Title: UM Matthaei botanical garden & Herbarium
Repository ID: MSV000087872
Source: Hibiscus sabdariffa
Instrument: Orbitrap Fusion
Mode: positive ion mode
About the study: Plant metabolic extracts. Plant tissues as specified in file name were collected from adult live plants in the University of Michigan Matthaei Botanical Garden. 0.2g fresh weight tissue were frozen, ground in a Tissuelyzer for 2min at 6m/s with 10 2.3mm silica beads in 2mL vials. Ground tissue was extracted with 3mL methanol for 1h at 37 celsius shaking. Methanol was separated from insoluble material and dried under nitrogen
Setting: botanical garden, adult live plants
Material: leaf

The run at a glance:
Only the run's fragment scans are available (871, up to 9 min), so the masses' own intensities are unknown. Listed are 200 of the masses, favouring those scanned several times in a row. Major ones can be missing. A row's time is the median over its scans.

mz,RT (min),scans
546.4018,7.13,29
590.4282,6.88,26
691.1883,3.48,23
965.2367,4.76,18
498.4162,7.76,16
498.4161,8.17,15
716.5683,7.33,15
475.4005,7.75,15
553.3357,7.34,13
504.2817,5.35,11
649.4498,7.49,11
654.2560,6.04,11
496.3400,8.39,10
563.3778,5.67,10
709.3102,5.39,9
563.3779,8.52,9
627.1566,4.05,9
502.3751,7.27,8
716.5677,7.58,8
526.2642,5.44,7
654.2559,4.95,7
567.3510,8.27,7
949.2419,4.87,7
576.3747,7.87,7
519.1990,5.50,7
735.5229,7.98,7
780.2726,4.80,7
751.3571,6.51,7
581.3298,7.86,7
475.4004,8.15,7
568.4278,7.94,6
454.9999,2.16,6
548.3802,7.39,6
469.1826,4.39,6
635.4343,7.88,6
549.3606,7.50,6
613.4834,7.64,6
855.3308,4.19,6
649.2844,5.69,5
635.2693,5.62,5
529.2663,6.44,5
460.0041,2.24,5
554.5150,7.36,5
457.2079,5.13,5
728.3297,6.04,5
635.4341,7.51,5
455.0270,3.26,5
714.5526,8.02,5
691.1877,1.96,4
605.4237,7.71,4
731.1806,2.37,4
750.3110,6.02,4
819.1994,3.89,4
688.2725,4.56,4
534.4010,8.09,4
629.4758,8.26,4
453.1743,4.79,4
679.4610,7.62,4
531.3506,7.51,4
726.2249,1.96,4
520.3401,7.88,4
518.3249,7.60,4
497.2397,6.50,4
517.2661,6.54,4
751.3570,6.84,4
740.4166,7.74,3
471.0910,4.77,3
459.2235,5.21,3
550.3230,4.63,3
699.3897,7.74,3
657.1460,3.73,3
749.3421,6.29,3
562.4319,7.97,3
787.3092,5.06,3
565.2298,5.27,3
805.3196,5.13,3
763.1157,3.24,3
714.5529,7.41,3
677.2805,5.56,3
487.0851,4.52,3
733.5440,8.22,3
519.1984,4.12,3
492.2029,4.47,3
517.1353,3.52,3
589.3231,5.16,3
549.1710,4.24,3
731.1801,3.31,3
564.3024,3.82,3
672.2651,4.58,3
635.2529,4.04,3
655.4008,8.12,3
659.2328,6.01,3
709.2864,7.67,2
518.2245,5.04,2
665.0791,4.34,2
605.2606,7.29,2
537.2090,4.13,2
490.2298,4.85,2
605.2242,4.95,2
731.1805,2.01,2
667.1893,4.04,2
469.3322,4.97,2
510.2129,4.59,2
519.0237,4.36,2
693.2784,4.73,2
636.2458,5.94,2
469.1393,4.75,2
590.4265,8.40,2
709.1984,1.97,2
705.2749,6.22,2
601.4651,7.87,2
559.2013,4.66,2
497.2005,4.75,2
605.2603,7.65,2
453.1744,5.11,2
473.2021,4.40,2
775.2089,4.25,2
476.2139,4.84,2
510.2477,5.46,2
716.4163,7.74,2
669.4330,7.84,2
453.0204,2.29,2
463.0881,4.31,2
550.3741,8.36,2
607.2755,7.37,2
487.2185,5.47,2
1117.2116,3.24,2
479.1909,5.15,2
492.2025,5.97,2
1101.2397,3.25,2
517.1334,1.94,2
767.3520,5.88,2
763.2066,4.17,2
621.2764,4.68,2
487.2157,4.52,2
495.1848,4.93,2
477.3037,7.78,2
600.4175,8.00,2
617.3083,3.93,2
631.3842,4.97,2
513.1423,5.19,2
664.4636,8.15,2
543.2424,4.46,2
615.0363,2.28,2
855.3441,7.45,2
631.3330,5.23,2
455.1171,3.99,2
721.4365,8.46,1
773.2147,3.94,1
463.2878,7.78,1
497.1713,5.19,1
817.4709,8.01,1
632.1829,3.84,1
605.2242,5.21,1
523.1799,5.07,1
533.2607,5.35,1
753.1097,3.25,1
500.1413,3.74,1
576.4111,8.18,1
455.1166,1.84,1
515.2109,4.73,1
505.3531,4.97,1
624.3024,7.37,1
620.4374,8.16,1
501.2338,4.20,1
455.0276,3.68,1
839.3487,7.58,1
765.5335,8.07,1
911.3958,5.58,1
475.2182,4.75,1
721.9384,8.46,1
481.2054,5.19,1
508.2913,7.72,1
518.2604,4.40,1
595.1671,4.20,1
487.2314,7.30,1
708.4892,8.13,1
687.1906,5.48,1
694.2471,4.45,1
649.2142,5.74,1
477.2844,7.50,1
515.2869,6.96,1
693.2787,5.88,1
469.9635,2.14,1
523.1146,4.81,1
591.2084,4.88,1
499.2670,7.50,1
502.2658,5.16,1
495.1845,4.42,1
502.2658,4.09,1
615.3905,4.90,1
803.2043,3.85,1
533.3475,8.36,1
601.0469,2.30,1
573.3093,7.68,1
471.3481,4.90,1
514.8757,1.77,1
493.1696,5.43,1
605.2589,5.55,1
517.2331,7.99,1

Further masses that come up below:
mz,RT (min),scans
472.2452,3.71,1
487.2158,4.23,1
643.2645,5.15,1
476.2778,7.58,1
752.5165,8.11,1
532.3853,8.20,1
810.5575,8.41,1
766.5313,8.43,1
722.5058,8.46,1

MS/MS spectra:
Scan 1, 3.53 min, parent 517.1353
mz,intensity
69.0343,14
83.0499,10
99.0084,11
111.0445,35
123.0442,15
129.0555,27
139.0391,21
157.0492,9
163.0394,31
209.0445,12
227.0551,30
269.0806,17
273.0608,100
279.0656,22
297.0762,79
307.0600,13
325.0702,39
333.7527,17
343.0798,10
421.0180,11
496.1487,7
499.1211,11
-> [M+H]+ of C25H24O12; a weak lead is Isochlorogenic acid A, O=C(C=Cc1ccc(O)c(O)c1)OC1CC(O)(C(=O)O)CC(OC(=O)C=Cc2ccc(O)c(O)c2)C1O or something close to it.
Peaks:
- 69.0343 C4H5O+
- 83.0499 C5H7O+
- 99.0084 C4H3O3+
- 111.0445 C6H7O2+
- 123.0442 C7H7O2+
- 129.0555 C6H9O3+
- 139.0391 C7H7O3+
- 157.0492 C7H9O4+
- 163.0394 C9H7O3+
- 209.0445 C10H9O5+
- 227.0551 C10H11O6+
- 269.0806 C16H13O4+
- 273.0608 C11H13O8+
- 279.0656 C17H11O4+
- 297.0762 C17H13O5+
- 307.0600 C18H11O5+
- 325.0702 C18H13O6+
- 343.0798 C18H15O7+

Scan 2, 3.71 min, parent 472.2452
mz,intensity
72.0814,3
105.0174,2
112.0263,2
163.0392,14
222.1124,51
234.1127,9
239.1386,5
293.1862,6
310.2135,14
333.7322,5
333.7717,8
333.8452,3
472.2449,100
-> Tentatively O=C(C=Cc1ccc(O)c(O)c1)NCCCCNCCCNC(=O)CCc1ccc(O)c(O)c1 (C25H33N3O6, [M+H]+).
Candidates for C25H33N3O6 [M+H]+, with the chance of each:
- O=C(C=Cc1ccc(O)c(O)c1)NCCCCNCCCNC(=O)CCc1ccc(O)c(O)c1 61%
- NCCCCN(CCCNC(=O)CCc1ccc(O)c(O)c1)C(=O)C=Cc1ccc(O)c(O)c1 (in silico) 3%
- something else 36%
Peaks:
- 72.0814 C4H10N+
- 163.0392 C9H7O3+
- 222.1124 C12H16NO3+
- 234.1127 C13H16NO3+
- 239.1386 C12H19N2O3+
- 293.1862 C16H25N2O3+
- 310.2135 C16H28N3O3+
- 472.2449 precursor

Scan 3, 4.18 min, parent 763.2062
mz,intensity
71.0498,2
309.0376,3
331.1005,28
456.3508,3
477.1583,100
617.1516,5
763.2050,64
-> Clitorin, CC1OC(OCC2OC(Oc3c(-c4ccc(O)cc4)oc4cc(O)cc(O)c4c3=O)C(OC3OC(C)C(O)C(O)C3O)C(O)C2O)C(O)C(O)C1O or a close isomer (C33H40O19, [M+Na]+).
Candidates for C33H40O19 [M+Na]+, with the chance of each:
- Clitorin, CC1OC(OCC2OC(Oc3c(-c4ccc(O)cc4)oc4cc(O)cc(O)c4c3=O)C(OC3OC(C)C(O)C(O)C3O)C(O)C2O)C(O)C(O)C1O 22%
- CC1OC(OCC2OC(Oc3c(-c4ccc(O)cc4)oc4cc(O)cc(O)c4c3=O)C(O)C(OC3OC(C)C(O)C(O)C3O)C2O)C(O)C(O)C1O 9%
- something else 69%
Peaks:
- 331.1005 C12H20NaO9+
- 617.1516 C29H29O15+
- 763.2050 precursor

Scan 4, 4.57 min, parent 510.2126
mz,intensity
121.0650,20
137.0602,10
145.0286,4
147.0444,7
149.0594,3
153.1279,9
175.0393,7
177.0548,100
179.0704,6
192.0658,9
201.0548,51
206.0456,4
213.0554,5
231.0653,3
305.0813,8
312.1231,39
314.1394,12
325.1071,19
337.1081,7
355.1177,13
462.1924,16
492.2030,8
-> [M+H]+ of C28H31NO8, probably Erythro-canabisine H, COc1cc(C(O)C(CO)Oc2ccc(C=CC(=O)NCCc3ccc(O)cc3)cc2OC)ccc1O.
Candidates for C28H31NO8 [M+H]+, with the chance of each:
- Erythro-canabisine H, COc1cc(C(O)C(CO)Oc2ccc(C=CC(=O)NCCc3ccc(O)cc3)cc2OC)ccc1O 74%
- something else 26%
Peaks:
- 121.0650 C8H9O+ (piece *CCc1ccc(O)cc1)
- 137.0602 C8H9O2+
- 147.0444 C9H7O2+ coumaroyl acylium
- 153.1279 C10H17O+
- 175.0393 C10H7O3+
- 177.0548 C10H9O3+ feruloyl acylium
- 179.0704 C10H11O3+
- 192.0658 C10H10NO3+
- 201.0548 C12H9O3+
- 206.0456 C10H8NO4+
- 213.0554 C13H9O3+
- 305.0813 C19H13O4+
- 312.1231 C18H18NO4+ (piece *Oc1ccc(C=CC(=O)NCCc2ccc(O)cc2)cc1OC)
- 314.1394 C18H20NO4+ (piece *Oc1ccc(C=CC(=O)NCCc2ccc(O)cc2)cc1OC)
- 325.1071 C19H17O5+
- 337.1081 C20H17O5+
- 355.1177 C20H19O6+
- 462.1924 C27H28NO6+ loss of CH4O2
- 492.2030 C28H30NO7+ loss of H2O

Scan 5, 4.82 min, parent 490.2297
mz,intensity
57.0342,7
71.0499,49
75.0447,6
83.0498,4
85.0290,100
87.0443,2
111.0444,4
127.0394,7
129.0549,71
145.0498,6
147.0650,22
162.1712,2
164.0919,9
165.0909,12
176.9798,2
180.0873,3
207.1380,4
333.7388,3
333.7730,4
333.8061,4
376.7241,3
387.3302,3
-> [M+NH4]+ of C22H32O11; a weak lead is Eugenol rutinoside, C=CCc1ccc(OC2OC(COC3OC(C)C(O)C(O)C3O)C(O)C(O)C2O)c(OC)c1 or something close to it.
Candidates for C22H32O11 [M+NH4]+, with the chance of each:
- Eugenol rutinoside, C=CCc1ccc(OC2OC(COC3OC(C)C(O)C(O)C3O)C(O)C(O)C2O)c(OC)c1 35%
- something else 65%
Peaks:
- 57.0342 C3H5O+
- 71.0499 C4H7O+
- 75.0447 C3H7O2+
- 83.0498 C5H7O+
- 85.0290 C4H5O2+
- 127.0394 C6H7O3+
- 129.0549 C6H9O3+
- 145.0498 C6H9O4+
- 147.0650 C6H11O4+
- 164.0919 C6H14NO4+
- 165.0909 C10H13O2+

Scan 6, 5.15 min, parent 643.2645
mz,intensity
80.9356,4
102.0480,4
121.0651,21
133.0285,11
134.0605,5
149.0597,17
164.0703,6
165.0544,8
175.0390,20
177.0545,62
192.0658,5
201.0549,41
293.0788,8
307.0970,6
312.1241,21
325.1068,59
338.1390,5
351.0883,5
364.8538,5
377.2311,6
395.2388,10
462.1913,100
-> [M+H]+ of C36H38N2O9; a weak lead is Cannabisin E, COc1cc(C(O)C(Oc2ccc(C=CC(=O)NCCc3ccc(O)cc3)cc2OC)C(=O)NCCc2ccc(O)cc2)ccc1O or something close to it.
Candidates for C36H38N2O9 [M+H]+, with the chance of each:
- Cannabisin E, COc1cc(C(O)C(Oc2ccc(C=CC(=O)NCCc3ccc(O)cc3)cc2OC)C(=O)NCCc2ccc(O)cc2)ccc1O 35%
- COc1cc(C=CC(=O)NCCc2ccc(O)cc2)cc(OC(C(=O)NCCc2ccc(O)cc2)C(O)c2ccc(O)c(OC)c2)c1 11%
- something else 54%
Peaks:
- 121.0651 C8H9O+
- 133.0285 C8H5O2+
- 134.0605 C8H8NO+
- 149.0597 C9H9O2+
- 164.0703 C9H10NO2+
- 165.0544 C9H9O3+
- 175.0390 C10H7O3+
- 177.0545 C10H9O3+
- 192.0658 C10H10NO3+
- 201.0549 C12H9O3+
- 307.0970 C19H15O4+
- 312.1241 C18H18NO4+
- 325.1068 C19H17O5+
- 338.1390 C20H20NO4+
- 351.0883 C20H15O6+
- 462.1913 C27H28NO6+

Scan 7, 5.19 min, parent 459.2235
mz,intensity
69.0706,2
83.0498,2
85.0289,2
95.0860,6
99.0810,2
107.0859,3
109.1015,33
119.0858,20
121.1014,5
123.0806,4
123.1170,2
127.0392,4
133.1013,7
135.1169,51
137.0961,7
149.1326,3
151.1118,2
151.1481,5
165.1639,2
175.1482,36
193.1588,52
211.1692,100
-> [M+H]+ of C22H34O10; a weak lead is CC1=CC(=O)CC(C)(C)C1CCC(C)OC1OC(COC(=O)CC(=O)O)C(O)C(O)C1O or something close to it.
Peaks:
- 95.0860 C7H11+
- 109.1015 C8H13+
- 119.0858 C9H11+
- 121.1014 C9H13+
- 123.0806 C8H11O+
- 133.1013 C10H13+
- 135.1169 C10H15+
- 137.0961 C9H13O+
- 151.1481 C11H19+
- 175.1482 C13H19+
- 193.1588 C13H21O+
- 211.1692 C13H23O2+

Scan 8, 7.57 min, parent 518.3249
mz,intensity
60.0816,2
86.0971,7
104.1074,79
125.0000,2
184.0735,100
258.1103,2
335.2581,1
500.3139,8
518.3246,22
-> Level 3: LPC 18:3 | C26H48NO7P | [M+H]+.
Peaks:
- 86.0971 C5H12N+
- 104.1074 C5H14NO+
- 184.0735 C5H15NO4P+
- 500.3139 C26H47NO6P+ loss of H2O
- 518.3246 precursor

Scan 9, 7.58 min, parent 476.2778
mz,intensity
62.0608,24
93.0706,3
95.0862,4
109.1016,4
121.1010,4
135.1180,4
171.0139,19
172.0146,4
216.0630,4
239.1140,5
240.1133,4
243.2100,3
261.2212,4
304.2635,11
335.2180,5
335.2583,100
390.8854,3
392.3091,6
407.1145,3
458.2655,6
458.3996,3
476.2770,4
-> Lipid: LPE 18:3 (C23H42NO7P, [M+H]+). The chain is known only by its carbons and double bonds.
Peaks:
- 62.0608 C2H8NO+
- 121.1010 C9H13+
- 216.0630 C5H15NO6P+
- 304.2635 C20H34NO+
- 335.2583 C21H35O3+
- 458.2655 C23H41NO6P+ loss of H2O
- 476.2770 precursor

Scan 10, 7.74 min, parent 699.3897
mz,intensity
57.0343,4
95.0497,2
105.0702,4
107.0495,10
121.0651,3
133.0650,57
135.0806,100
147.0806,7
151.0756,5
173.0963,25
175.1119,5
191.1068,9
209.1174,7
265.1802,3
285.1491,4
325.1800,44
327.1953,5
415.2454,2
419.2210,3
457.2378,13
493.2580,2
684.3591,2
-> [M+H]+ of C43H54O8; a weak lead is CCCCOCC(O)COc1ccc(C(C)(C)c2ccc(OCC(O)COc3ccc(C(C)(C)c4ccc(OCC5CO5)cc4)cc3)cc2)cc1 or something close to it.
Candidates for C43H54O8 [M+H]+, with the chance of each:
- CCCCOCC(O)COc1ccc(C(C)(C)c2ccc(OCC(O)COc3ccc(C(C)(C)c4ccc(OCC5CO5)cc4)cc3)cc2)cc1 40%
- CC(C)COCC(O)COc1ccc(C(C)(C)c2ccc(OCC(O)COc3ccc(C(C)(C)c4ccc(OCC5CO5)cc4)cc3)cc2)cc1 12%
- something else 48%
Peaks:
- 105.0702 C8H9+
- 107.0495 C7H7O+
- 133.0650 C9H9O+
- 135.0806 C9H11O+
- 147.0806 C10H11O+
- 151.0756 C9H11O2+
- 173.0963 C12H13O+
- 175.1119 C12H15O+
- 191.1068 C12H15O2+
- 209.1174 C12H17O3+
- 285.1491 C18H21O3+
- 325.1800 C21H25O3+
- 327.1953 C21H27O3+
- 457.2378 C30H33O4+

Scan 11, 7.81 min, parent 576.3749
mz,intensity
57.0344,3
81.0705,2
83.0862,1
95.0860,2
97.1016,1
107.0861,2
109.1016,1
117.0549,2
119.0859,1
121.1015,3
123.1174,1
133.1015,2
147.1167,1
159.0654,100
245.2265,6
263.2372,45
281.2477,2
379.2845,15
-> [M+NH4]+ of C29H50O10; a weak lead is 2,3-diacetyloxypropyl 9,10-diacetyloxyoctadecanoate, CCCCCCCCC(OC(C)=O)C(CCCCCCCC(=O)OCC(COC(C)=O)OC(C)=O)OC(C)=O or something close to it.
Candidates for C29H50O10 [M+NH4]+, with the chance of each:
- 2,3-diacetyloxypropyl 9,10-diacetyloxyoctadecanoate, CCCCCCCCC(OC(C)=O)C(CCCCCCCC(=O)OCC(COC(C)=O)OC(C)=O)OC(C)=O 11%
- 1,3-diacetyloxypropan-2-yl 9,10-diacetyloxyoctadecanoate, CCCCCCCCC(OC(C)=O)C(CCCCCCCC(=O)OC(COC(C)=O)COC(C)=O)OC(C)=O 3%
- something else 86%
Peaks:
- 159.0654 C7H11O4+
- 245.2265 C18H29+
- 263.2372 C18H31O+
- 379.2845 C23H39O4+

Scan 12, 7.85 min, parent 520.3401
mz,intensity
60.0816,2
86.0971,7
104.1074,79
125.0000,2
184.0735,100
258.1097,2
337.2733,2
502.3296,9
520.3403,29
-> Level 3: LPC 18:2 | C26H50NO7P | [M+H]+.
Peaks:
- 86.0971 C5H12N+
- 104.1074 C5H14NO+
- 184.0735 C5H15NO4P+
- 502.3296 C26H49NO6P+ loss of H2O
- 520.3403 precursor

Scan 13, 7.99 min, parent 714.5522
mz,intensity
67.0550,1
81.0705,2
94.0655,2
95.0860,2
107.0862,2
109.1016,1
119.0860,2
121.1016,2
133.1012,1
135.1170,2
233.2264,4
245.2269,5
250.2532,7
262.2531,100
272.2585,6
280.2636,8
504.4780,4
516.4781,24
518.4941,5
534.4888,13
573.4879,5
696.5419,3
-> Tentatively the lipid HexCer 34:2;O3 (C40H75NO9, [M+H]+).
Peaks:
- 233.2264 C17H29+
- 245.2269 C18H29+
- 250.2532 C17H32N+
- 262.2531 C18H32N+
- 272.2585 C16H34NO2+
- 280.2636 C18H34NO+
- 516.4781 C34H62NO2+
- 518.4941 C34H64NO2+
- 534.4888 C34H64NO3+
- 573.4879 C37H65O4+

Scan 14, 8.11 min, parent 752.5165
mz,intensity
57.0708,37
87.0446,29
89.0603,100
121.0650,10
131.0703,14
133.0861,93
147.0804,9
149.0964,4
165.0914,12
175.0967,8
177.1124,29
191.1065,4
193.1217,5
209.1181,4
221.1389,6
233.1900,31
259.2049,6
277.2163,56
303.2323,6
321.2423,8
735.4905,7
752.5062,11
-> [M+NH4]+ of C38H70O13, probably CC(C)(C)CC(C)(C)c1ccc(OCCOCCOCCOCCOCCOCCOCCOCCOCCOCCOCCOCCO)cc1.
Candidates for C38H70O13 [M+NH4]+, with the chance of each:
- CC(C)(C)CC(C)(C)c1ccc(OCCOCCOCCOCCOCCOCCOCCOCCOCCOCCOCCOCCO)cc1 73%
- CCCCCCCCc1ccc(OCCOCCOCCOCCOCCOCCOCCOCCOCCOCCOCCOCCO)cc1 4%
- something else 23%
Peaks:
- 57.0708 C4H9+ (piece *C(C)(C)C)
- 87.0446 C4H7O2+
- 89.0603 C4H9O2+ (piece *CCOCCO)
- 121.0650 C8H9O+
- 131.0703 C6H11O3+
- 133.0861 C6H13O3+ (piece *CCOCCOCCO)
- 147.0804 C10H11O+
- 149.0964 C10H13O+
- 165.0914 C10H13O2+
- 175.0967 C8H15O4+
- 177.1124 C8H17O4+ (piece *CCOCCOCCOCCO)
- 191.1065 C12H15O2+
- 193.1217 C12H17O2+
- 209.1181 C12H17O3+
- 221.1389 C10H21O5+ (piece *CCOCCOCCOCCOCCO)
- 233.1900 C16H25O+ (piece *CCOc1ccc(C(C)(C)CC(C)(C)C)cc1)
- 259.2049 C18H27O+
- 277.2163 C18H29O2+ (piece *CCOCCOc1ccc(C(C)(C)CC(C)(C)C)cc1)
- 303.2323 C20H31O2+
- 321.2423 C20H33O3+ (piece *CCOCCOCCOc1ccc(C(C)(C)CC(C)(C)C)cc1)
- 735.4905 C38H71O13+ loss of NH3

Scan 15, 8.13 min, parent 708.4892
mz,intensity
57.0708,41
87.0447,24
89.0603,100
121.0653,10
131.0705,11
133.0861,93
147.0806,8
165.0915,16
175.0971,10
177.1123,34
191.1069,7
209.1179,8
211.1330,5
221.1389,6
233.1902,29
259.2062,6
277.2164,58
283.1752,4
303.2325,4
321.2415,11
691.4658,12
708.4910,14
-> Tentatively Octoxynol-11, CC(C)(C)CC(C)(C)c1ccc(OCCOCCOCCOCCOCCOCCOCCOCCOCCOCCOCCO)cc1 (C36H66O12, [M+NH4]+).
Candidates for C36H66O12 [M+NH4]+, with the chance of each:
- Octoxynol-11, CC(C)(C)CC(C)(C)c1ccc(OCCOCCOCCOCCOCCOCCOCCOCCOCCOCCOCCO)cc1 57%
- CCCCCCCCc1ccc(OCCOCCOCCOCCOCCOCCOCCOCCOCCOCCOCCO)cc1 8%
- something else 35%
Peaks:
- 57.0708 C4H9+
- 87.0447 C4H7O2+
- 89.0603 C4H9O2+
- 121.0653 C8H9O+
- 131.0705 C6H11O3+
- 133.0861 C6H13O3+
- 147.0806 C10H11O+
- 165.0915 C10H13O2+
- 175.0971 C8H15O4+
- 177.1123 C8H17O4+
- 191.1069 C12H15O2+
- 209.1179 C12H17O3+
- 211.1330 C12H19O3+
- 221.1389 C10H21O5+
- 233.1902 C16H25O+
- 259.2062 C18H27O+
- 277.2164 C18H29O2+
- 321.2415 C20H33O3+
- 691.4658 C36H67O12+ loss of NH3
- 708.4910 precursor

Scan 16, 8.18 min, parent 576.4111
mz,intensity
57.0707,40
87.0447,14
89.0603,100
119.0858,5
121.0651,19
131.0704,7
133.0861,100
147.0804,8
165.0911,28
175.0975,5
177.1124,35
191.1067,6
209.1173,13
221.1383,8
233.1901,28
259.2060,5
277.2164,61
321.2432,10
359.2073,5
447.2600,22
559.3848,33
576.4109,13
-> Tentatively Anapoe-X-114, CC(C)(C)CC(C)(C)c1ccc(OCCOCCOCCOCCOCCOCCOCCOCCO)cc1 (C30H54O9, [M+NH4]+).
Candidates for C30H54O9 [M+NH4]+, with the chance of each:
- Anapoe-X-114, CC(C)(C)CC(C)(C)c1ccc(OCCOCCOCCOCCOCCOCCOCCOCCO)cc1 54%
- CCCCCCCCc1ccc(OCCOCCOCCOCCOCCOCCOCCOCCO)cc1 11%
- something else 35%
Peaks:
- 57.0707 C4H9+
- 87.0447 C4H7O2+
- 89.0603 C4H9O2+
- 119.0858 C9H11+
- 121.0651 C8H9O+
- 131.0704 C6H11O3+
- 133.0861 C6H13O3+
- 147.0804 C10H11O+
- 165.0911 C10H13O2+
- 175.0975 C8H15O4+
- 177.1124 C8H17O4+
- 191.1067 C12H15O2+
- 209.1173 C12H17O3+
- 221.1383 C10H21O5+
- 233.1901 C16H25O+
- 259.2060 C18H27O+
- 277.2164 C18H29O2+
- 359.2073 C18H31O7+
- 447.2600 C22H39O9+
- 559.3848 C30H55O9+ loss of NH3
- 576.4109 precursor

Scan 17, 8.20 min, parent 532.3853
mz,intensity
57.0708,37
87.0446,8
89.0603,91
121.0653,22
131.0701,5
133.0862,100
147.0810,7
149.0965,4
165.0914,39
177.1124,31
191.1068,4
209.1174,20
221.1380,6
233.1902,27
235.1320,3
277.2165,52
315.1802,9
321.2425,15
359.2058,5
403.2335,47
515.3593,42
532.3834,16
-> [M+NH4]+ of C28H50O8, probably CC(C)(C)CC(C)(C)c1ccc(OCCOCCOCCOCCOCCOCCOCCO)cc1.
Candidates for C28H50O8 [M+NH4]+, with the chance of each:
- CC(C)(C)CC(C)(C)c1ccc(OCCOCCOCCOCCOCCOCCOCCO)cc1 79%
- something else 21%
Peaks:
- 57.0708 C4H9+ (piece *C(C)(C)C)
- 87.0446 C4H7O2+
- 121.0653 C8H9O+
- 131.0701 C6H11O3+
- 147.0810 C10H11O+
- 165.0914 C10H13O2+
- 191.1068 C12H15O2+
- 209.1174 C12H17O3+
- 233.1902 C16H25O+ (piece *CCOc1ccc(C(C)(C)CC(C)(C)C)cc1)
- 277.2165 C18H29O2+ (piece *CCOCCOc1ccc(C(C)(C)CC(C)(C)C)cc1)
- 315.1802 C16H27O6+
- 359.2058 C18H31O7+
- 403.2335 C20H35O8+ (piece *c1ccc(OCCOCCOCCOCCOCCOCCOCCO)cc1)
- 515.3593 C28H51O8+ loss of NH3
- 532.3834 precursor

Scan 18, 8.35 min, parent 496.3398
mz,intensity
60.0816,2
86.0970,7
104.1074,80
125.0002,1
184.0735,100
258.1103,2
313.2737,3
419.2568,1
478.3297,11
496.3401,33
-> Level 3: LPC 16:0 | C24H50NO7P | [M+H]+.
Peaks:
- 86.0970 C5H12N+
- 104.1074 C5H14NO+
- 184.0735 C5H15NO4P+
- 478.3297 C24H49NO6P+ loss of H2O
- 496.3401 precursor

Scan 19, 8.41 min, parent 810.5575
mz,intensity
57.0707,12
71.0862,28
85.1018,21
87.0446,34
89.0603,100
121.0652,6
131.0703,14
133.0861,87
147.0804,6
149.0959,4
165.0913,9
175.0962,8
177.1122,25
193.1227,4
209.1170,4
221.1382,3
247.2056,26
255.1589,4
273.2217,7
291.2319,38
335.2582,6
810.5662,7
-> [M+NH4]+ of C41H76O14; a weak lead is CCCCCCCCCc1ccc(OCCOCCOCCOCCOCCOCCOCCOCCOCCOCCOCCOCCOCCO)cc1 or something close to it.
Candidates for C41H76O14 [M+NH4]+, with the chance of each:
- CCCCCCCCCc1ccc(OCCOCCOCCOCCOCCOCCOCCOCCOCCOCCOCCOCCOCCO)cc1 23%
- CCCCCCC(C)(C)c1ccc(OCCOCCOCCOCCOCCOCCOCCOCCOCCOCCOCCOCCOCCO)cc1 5%
- CCC(C)CCC(CC)c1ccc(OCCOCCOCCOCCOCCOCCOCCOCCOCCOCCOCCOCCOCCO)cc1 5%
- CCCCCC(C)(CC)c1ccc(OCCOCCOCCOCCOCCOCCOCCOCCOCCOCCOCCOCCOCCO)cc1 3%
- something else 64%
Peaks:
- 57.0707 C4H9+
- 71.0862 C5H11+
- 85.1018 C6H13+
- 87.0446 C4H7O2+
- 89.0603 C4H9O2+
- 121.0652 C8H9O+
- 131.0703 C6H11O3+
- 133.0861 C6H13O3+
- 147.0804 C10H11O+
- 165.0913 C10H13O2+
- 175.0962 C8H15O4+
- 177.1122 C8H17O4+
- 209.1170 C12H17O3+
- 247.2056 C17H27O+
- 255.1589 C14H23O4+
- 273.2217 C19H29O+
- 291.2319 C19H31O2+
- 335.2582 C21H35O3+
- 810.5662 precursor

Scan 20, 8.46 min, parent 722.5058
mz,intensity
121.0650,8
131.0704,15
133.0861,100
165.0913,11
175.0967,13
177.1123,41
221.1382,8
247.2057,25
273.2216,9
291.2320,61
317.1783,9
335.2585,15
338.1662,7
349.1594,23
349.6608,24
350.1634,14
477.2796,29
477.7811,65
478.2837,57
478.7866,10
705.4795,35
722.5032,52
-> [M+NH4]+ of C37H68O12; a weak lead is CCCCCCCCCc1ccc(OCCOCCOCCOCCOCCOCCOCCOCCOCCOCCOCCO)cc1 or something close to it.
Candidates for C37H68O12 [M+NH4]+, with the chance of each:
- CCCCCCCCCc1ccc(OCCOCCOCCOCCOCCOCCOCCOCCOCCOCCOCCO)cc1 39%
- CCCCCCC(C)(C)c1ccc(OCCOCCOCCOCCOCCOCCOCCOCCOCCOCCOCCO)cc1 5%
- CCC(C)CCC(CC)c1ccc(OCCOCCOCCOCCOCCOCCOCCOCCOCCOCCOCCO)cc1 5%
- CCCCCC(C)(CC)c1ccc(OCCOCCOCCOCCOCCOCCOCCOCCOCCOCCOCCO)cc1 4%
- something else 47%
Peaks:
- 121.0650 C8H9O+
- 131.0704 C6H11O3+
- 133.0861 C6H13O3+
- 165.0913 C10H13O2+
- 175.0967 C8H15O4+
- 177.1123 C8H17O4+
- 221.1382 C10H21O5+
- 247.2057 C17H27O+
- 273.2216 C19H29O+
- 291.2320 C19H31O2+
- 335.2585 C21H35O3+
- 705.4795 C37H69O12+ loss of NH3
- 722.5032 precursor

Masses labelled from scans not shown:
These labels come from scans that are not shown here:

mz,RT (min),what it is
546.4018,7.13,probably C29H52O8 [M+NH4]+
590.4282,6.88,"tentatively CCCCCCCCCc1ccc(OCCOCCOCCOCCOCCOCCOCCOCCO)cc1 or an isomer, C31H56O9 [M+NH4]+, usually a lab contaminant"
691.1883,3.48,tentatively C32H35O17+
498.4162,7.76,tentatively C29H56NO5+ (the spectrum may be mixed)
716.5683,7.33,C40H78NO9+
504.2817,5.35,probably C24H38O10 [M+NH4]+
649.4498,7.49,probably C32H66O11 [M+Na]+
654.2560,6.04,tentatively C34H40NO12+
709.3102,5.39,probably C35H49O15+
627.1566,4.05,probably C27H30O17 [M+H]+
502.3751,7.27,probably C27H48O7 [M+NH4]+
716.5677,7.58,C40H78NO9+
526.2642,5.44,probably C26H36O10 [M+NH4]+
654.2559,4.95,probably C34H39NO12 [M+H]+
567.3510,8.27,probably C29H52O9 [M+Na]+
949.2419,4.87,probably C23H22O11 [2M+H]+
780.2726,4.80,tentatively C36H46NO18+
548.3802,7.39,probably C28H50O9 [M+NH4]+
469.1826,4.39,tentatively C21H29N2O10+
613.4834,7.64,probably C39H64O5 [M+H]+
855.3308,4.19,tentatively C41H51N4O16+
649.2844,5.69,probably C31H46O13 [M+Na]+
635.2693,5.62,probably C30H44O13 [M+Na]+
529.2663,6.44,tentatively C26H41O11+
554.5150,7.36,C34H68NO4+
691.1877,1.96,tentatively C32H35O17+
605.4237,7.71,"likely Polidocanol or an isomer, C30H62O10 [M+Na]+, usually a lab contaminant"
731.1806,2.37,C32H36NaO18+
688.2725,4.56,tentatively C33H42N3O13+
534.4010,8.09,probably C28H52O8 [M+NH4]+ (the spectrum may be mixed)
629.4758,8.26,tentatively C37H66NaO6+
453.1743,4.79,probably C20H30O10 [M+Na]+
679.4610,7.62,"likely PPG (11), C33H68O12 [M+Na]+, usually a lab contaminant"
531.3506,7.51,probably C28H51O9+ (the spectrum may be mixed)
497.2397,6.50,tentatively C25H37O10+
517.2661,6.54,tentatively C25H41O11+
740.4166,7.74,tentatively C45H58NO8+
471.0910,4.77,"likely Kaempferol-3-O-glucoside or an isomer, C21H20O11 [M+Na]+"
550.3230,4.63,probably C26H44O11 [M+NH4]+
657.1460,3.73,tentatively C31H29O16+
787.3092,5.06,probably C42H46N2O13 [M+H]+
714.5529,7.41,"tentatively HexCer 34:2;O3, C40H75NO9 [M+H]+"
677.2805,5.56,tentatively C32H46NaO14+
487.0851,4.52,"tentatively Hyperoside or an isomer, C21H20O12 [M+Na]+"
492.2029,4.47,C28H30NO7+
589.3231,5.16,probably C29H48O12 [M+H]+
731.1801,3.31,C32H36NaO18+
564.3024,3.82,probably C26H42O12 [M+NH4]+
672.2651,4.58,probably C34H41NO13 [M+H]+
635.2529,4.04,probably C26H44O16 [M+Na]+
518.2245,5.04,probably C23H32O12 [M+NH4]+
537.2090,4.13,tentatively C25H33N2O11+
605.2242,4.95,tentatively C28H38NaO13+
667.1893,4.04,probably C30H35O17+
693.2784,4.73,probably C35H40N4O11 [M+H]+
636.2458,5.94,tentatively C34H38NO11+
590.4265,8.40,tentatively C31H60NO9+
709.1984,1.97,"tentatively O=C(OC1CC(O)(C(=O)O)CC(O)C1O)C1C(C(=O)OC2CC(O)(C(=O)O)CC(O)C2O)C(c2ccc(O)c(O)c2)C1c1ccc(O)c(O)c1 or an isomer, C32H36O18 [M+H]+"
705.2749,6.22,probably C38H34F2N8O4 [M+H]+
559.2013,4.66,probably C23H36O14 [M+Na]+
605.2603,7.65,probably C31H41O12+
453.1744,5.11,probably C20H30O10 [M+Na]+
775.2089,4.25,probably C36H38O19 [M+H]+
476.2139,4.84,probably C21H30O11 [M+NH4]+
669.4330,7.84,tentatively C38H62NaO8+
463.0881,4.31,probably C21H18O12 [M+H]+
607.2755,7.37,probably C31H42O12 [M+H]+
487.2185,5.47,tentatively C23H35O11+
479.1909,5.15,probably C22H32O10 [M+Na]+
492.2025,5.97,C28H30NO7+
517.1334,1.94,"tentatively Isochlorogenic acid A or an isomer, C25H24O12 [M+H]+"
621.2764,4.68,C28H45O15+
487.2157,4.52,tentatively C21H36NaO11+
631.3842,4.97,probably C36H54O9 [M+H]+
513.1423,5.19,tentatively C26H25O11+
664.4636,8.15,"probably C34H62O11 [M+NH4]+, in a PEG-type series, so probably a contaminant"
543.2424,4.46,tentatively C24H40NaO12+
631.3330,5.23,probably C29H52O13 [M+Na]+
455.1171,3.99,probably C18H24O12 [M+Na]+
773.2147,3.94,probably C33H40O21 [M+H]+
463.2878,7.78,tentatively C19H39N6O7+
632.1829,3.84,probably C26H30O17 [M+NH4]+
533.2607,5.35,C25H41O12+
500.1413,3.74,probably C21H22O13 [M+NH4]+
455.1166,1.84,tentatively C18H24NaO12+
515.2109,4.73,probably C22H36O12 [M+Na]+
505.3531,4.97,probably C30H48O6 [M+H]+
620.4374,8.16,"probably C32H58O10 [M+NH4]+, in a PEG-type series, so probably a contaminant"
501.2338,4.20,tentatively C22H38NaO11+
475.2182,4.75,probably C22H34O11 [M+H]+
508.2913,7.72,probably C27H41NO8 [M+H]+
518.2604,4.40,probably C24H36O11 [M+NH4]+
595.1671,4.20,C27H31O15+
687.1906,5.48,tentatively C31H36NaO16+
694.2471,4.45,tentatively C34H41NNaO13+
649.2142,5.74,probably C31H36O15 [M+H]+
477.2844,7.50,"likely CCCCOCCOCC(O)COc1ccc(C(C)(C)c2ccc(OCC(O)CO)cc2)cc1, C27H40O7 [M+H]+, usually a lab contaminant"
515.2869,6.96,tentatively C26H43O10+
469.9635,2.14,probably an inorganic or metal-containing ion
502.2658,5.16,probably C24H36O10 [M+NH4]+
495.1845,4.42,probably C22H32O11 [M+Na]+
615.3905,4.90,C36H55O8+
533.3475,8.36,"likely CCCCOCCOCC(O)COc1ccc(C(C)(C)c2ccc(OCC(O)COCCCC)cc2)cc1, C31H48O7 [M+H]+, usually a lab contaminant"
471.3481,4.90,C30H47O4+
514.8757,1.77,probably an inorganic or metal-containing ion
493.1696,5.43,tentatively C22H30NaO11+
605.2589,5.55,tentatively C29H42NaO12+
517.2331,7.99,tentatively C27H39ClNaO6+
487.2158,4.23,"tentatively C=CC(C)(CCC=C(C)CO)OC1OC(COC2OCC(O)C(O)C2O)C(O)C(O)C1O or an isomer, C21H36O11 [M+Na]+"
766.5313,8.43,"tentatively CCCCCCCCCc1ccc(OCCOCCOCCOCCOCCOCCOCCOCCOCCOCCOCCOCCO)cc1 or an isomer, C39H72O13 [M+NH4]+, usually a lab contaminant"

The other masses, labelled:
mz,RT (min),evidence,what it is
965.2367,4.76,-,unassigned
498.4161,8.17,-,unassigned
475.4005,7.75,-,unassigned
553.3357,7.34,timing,probably [M+Na]+ of the molecule that gives 548.3802 (C28H50O9)
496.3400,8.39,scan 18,"LPC 16:0, C24H50NO7P [M+H]+"
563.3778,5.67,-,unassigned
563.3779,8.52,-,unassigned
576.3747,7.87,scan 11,"tentatively 2,3-diacetyloxypropyl 9,10-diacetyloxyoctadecanoate or an isomer, C29H50O10 [M+NH4]+"
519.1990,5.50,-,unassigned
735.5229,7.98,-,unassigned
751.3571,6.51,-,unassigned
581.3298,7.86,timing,probably [M+Na]+ of the molecule that gives 576.3747 (C29H50O10)
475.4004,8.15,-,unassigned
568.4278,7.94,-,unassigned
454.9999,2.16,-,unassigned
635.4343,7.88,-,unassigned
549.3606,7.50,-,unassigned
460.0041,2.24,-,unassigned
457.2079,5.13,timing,probably [M+H]+ of the molecule that gives 479.1909 (C22H32O10)
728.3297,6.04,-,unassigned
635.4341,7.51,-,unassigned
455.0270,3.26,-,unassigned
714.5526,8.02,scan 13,"tentatively HexCer 34:2;O3, C40H75NO9 [M+H]+"
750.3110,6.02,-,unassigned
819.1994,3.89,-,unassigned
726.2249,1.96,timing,probably [M+NH4]+ of the molecule that gives 709.1984 (C32H36O18)
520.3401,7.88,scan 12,"LPC 18:2, C26H50NO7P [M+H]+"
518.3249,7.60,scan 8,"LPC 18:3, C26H48NO7P [M+H]+"
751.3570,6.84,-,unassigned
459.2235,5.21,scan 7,"tentatively CC1=CC(=O)CC(C)(C)C1CCC(C)OC1OC(COC(=O)CC(=O)O)C(O)C(O)C1O or an isomer, C22H34O10 [M+H]+"
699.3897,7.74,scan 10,"tentatively CCCCOCC(O)COc1ccc(C(C)(C)c2ccc(OCC(O)COc3ccc(C(C)(C)c4ccc(OCC5CO5)cc4)cc3)cc2)cc1 or an isomer, C43H54O8 [M+H]+"
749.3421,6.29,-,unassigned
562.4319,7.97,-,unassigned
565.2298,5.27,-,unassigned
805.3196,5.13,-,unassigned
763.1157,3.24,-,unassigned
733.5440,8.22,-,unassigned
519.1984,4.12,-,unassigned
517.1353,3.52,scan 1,"tentatively Isochlorogenic acid A or an isomer, C25H24O12 [M+H]+"
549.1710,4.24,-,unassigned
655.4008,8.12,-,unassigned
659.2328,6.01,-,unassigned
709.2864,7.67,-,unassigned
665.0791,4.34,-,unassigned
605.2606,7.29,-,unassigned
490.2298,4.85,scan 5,"tentatively Eugenol rutinoside or an isomer, C22H32O11 [M+NH4]+"
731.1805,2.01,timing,probably [M+Na]+ of the molecule that gives 709.1984 (C32H36O18)
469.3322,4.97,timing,probably [M+H-2H2O]+ of the molecule that gives 505.3531 (C30H48O6)
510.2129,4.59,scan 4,"likely Erythro-canabisine H, C28H31NO8 [M+H]+"
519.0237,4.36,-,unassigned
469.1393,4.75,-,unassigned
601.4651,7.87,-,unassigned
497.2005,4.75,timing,probably [M+Na]+ of the molecule that gives 475.2182 (C22H34O11)
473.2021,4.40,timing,probably [M+H]+ of the molecule that gives 495.1845 (C22H32O11)
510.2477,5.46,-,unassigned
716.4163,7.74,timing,probably [M+NH4]+ of the molecule that gives 699.3897 (C43H54O8)
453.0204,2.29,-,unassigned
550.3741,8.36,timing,"probably [M+NH4]+ of the molecule that gives 533.3475 (C31H48O7), usually a lab contaminant"
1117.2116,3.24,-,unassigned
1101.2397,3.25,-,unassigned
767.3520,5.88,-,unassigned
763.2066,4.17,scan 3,"Clitorin or an isomer, C33H40O19 [M+Na]+"
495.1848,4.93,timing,probably [M+Na]+ of the molecule that gives 490.2298 (tentatively Eugenol rutinoside or an isomer)
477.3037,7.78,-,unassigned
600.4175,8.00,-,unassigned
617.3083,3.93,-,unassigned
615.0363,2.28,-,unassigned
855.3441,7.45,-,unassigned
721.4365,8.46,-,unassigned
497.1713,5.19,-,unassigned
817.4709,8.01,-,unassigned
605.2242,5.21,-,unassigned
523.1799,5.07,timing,probably [M+Na]+ of the molecule that gives 518.2245 (C23H32O12)
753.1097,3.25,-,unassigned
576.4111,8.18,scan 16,"tentatively Anapoe-X-114, C30H54O9 [M+NH4]+, usually a lab contaminant"
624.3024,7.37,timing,probably [M+NH4]+ of the molecule that gives 607.2755 (C31H42O12)
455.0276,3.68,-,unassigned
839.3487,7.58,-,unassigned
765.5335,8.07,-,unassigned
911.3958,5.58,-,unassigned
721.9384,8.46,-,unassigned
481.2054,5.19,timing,probably [M+Na]+ of the molecule that gives 459.2235 (C22H34O10)
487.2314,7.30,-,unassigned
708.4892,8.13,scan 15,"tentatively Octoxynol-11, C36H66O12 [M+NH4]+, usually a lab contaminant"
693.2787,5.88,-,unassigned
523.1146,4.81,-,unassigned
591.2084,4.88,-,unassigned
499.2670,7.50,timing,"probably [M+Na]+ of the molecule that gives 477.2844 (C27H40O7), usually a lab contaminant"
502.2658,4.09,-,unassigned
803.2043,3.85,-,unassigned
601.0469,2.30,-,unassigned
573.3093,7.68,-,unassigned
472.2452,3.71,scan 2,"tentatively O=C(C=Cc1ccc(O)c(O)c1)NCCCCNCCCNC(=O)CCc1ccc(O)c(O)c1, C25H33N3O6 [M+H]+"
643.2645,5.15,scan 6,"tentatively Cannabisin E or an isomer, C36H38N2O9 [M+H]+"
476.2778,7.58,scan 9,"LPE 18:3, C23H42NO7P [M+H]+"
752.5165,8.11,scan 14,"likely CC(C)(C)CC(C)(C)c1ccc(OCCOCCOCCOCCOCCOCCOCCOCCOCCOCCOCCOCCO)cc1, C38H70O13 [M+NH4]+, usually a lab contaminant"
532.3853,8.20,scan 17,"likely CC(C)(C)CC(C)(C)c1ccc(OCCOCCOCCOCCOCCOCCOCCO)cc1, C28H50O8 [M+NH4]+, usually a lab contaminant"
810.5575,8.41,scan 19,"tentatively CCCCCCCCCc1ccc(OCCOCCOCCOCCOCCOCCOCCOCCOCCOCCOCCOCCOCCO)cc1 or an isomer, C41H76O14 [M+NH4]+, usually a lab contaminant"
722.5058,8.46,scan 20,"tentatively CCCCCCCCCc1ccc(OCCOCCOCCOCCOCCOCCOCCOCCOCCOCCOCCO)cc1 or an isomer, C37H68O12 [M+NH4]+, usually a lab contaminant"

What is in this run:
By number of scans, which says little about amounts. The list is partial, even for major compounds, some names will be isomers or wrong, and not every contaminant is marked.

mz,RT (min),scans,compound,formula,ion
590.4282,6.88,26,"tentatively CCCCCCCCCc1ccc(OCCOCCOCCOCCOCCOCCOCCOCCO)cc1 or an isomer, usually a lab contaminant",C31H56O9,[M+NH4]+
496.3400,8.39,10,LPC 16:0,C24H50NO7P,[M+H]+
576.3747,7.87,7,"tentatively 2,3-diacetyloxypropyl 9,10-diacetyloxyoctadecanoate or an isomer",C29H50O10,[M+NH4]+
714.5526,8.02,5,tentatively HexCer 34:2;O3,C40H75NO9,[M+H]+
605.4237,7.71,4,"likely Polidocanol or an isomer, usually a lab contaminant",C30H62O10,[M+Na]+
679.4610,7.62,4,"likely PPG (11), usually a lab contaminant",C33H68O12,[M+Na]+
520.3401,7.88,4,LPC 18:2,C26H50NO7P,[M+H]+
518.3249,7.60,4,LPC 18:3,C26H48NO7P,[M+H]+
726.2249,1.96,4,tentatively O=C(OC1CC(O)(C(=O)O)CC(O)C1O)C1C(C(=O)OC2CC(O)(C(=O)O)CC(O)C2O)C(c2ccc(O)c(O)c2)C1c1ccc(O)c(O)c1 or an isomer,C32H36O18,probably [M+NH4]+
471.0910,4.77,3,likely Kaempferol-3-O-glucoside or an isomer,C21H20O11,[M+Na]+
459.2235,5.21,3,tentatively CC1=CC(=O)CC(C)(C)C1CCC(C)OC1OC(COC(=O)CC(=O)O)C(O)C(O)C1O or an isomer,C22H34O10,[M+H]+
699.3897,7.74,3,tentatively CCCCOCC(O)COc1ccc(C(C)(C)c2ccc(OCC(O)COc3ccc(C(C)(C)c4ccc(OCC5CO5)cc4)cc3)cc2)cc1 or an isomer,C43H54O8,[M+H]+
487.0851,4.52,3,tentatively Hyperoside or an isomer,C21H20O12,[M+Na]+
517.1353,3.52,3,tentatively Isochlorogenic acid A or an isomer,C25H24O12,[M+H]+
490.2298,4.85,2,tentatively Eugenol rutinoside or an isomer,C22H32O11,[M+NH4]+
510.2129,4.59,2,likely Erythro-canabisine H,C28H31NO8,[M+H]+
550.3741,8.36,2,"likely CCCCOCCOCC(O)COc1ccc(C(C)(C)c2ccc(OCC(O)COCCCC)cc2)cc1, usually a lab contaminant",C31H48O7,probably [M+NH4]+
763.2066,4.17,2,Clitorin or an isomer,C33H40O19,[M+Na]+
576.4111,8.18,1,"tentatively Anapoe-X-114, usually a lab contaminant",C30H54O9,[M+NH4]+
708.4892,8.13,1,"tentatively Octoxynol-11, usually a lab contaminant",C36H66O12,[M+NH4]+
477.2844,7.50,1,"likely CCCCOCCOCC(O)COc1ccc(C(C)(C)c2ccc(OCC(O)CO)cc2)cc1, usually a lab contaminant",C27H40O7,[M+H]+
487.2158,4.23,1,tentatively C=CC(C)(CCC=C(C)CO)OC1OC(COC2OCC(O)C(O)C2O)C(O)C(O)C1O or an isomer,C21H36O11,[M+Na]+
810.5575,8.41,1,"tentatively CCCCCCCCCc1ccc(OCCOCCOCCOCCOCCOCCOCCOCCOCCOCCOCCOCCOCCO)cc1 or an isomer, usually a lab contaminant",C41H76O14,[M+NH4]+
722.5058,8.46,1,"tentatively CCCCCCCCCc1ccc(OCCOCCOCCOCCOCCOCCOCCOCCOCCOCCOCCO)cc1 or an isomer, usually a lab contaminant",C37H68O12,[M+NH4]+
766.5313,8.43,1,"tentatively CCCCCCCCCc1ccc(OCCOCCOCCOCCOCCOCCOCCOCCOCCOCCOCCOCCO)cc1 or an isomer, usually a lab contaminant",C39H72O13,[M+NH4]+
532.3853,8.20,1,"likely CC(C)(C)CC(C)(C)c1ccc(OCCOCCOCCOCCOCCOCCOCCO)cc1, usually a lab contaminant",C28H50O8,[M+NH4]+
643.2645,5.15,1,tentatively Cannabisin E or an isomer,C36H38N2O9,[M+H]+
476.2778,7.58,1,LPE 18:3,C23H42NO7P,[M+H]+
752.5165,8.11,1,"likely CC(C)(C)CC(C)(C)c1ccc(OCCOCCOCCOCCOCCOCCOCCOCCOCCOCCOCCOCCO)cc1, usually a lab contaminant",C38H70O13,[M+NH4]+
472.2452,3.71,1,tentatively O=C(C=Cc1ccc(O)c(O)c1)NCCCCNCCCNC(=O)CCc1ccc(O)c(O)c1,C25H33N3O6,[M+H]+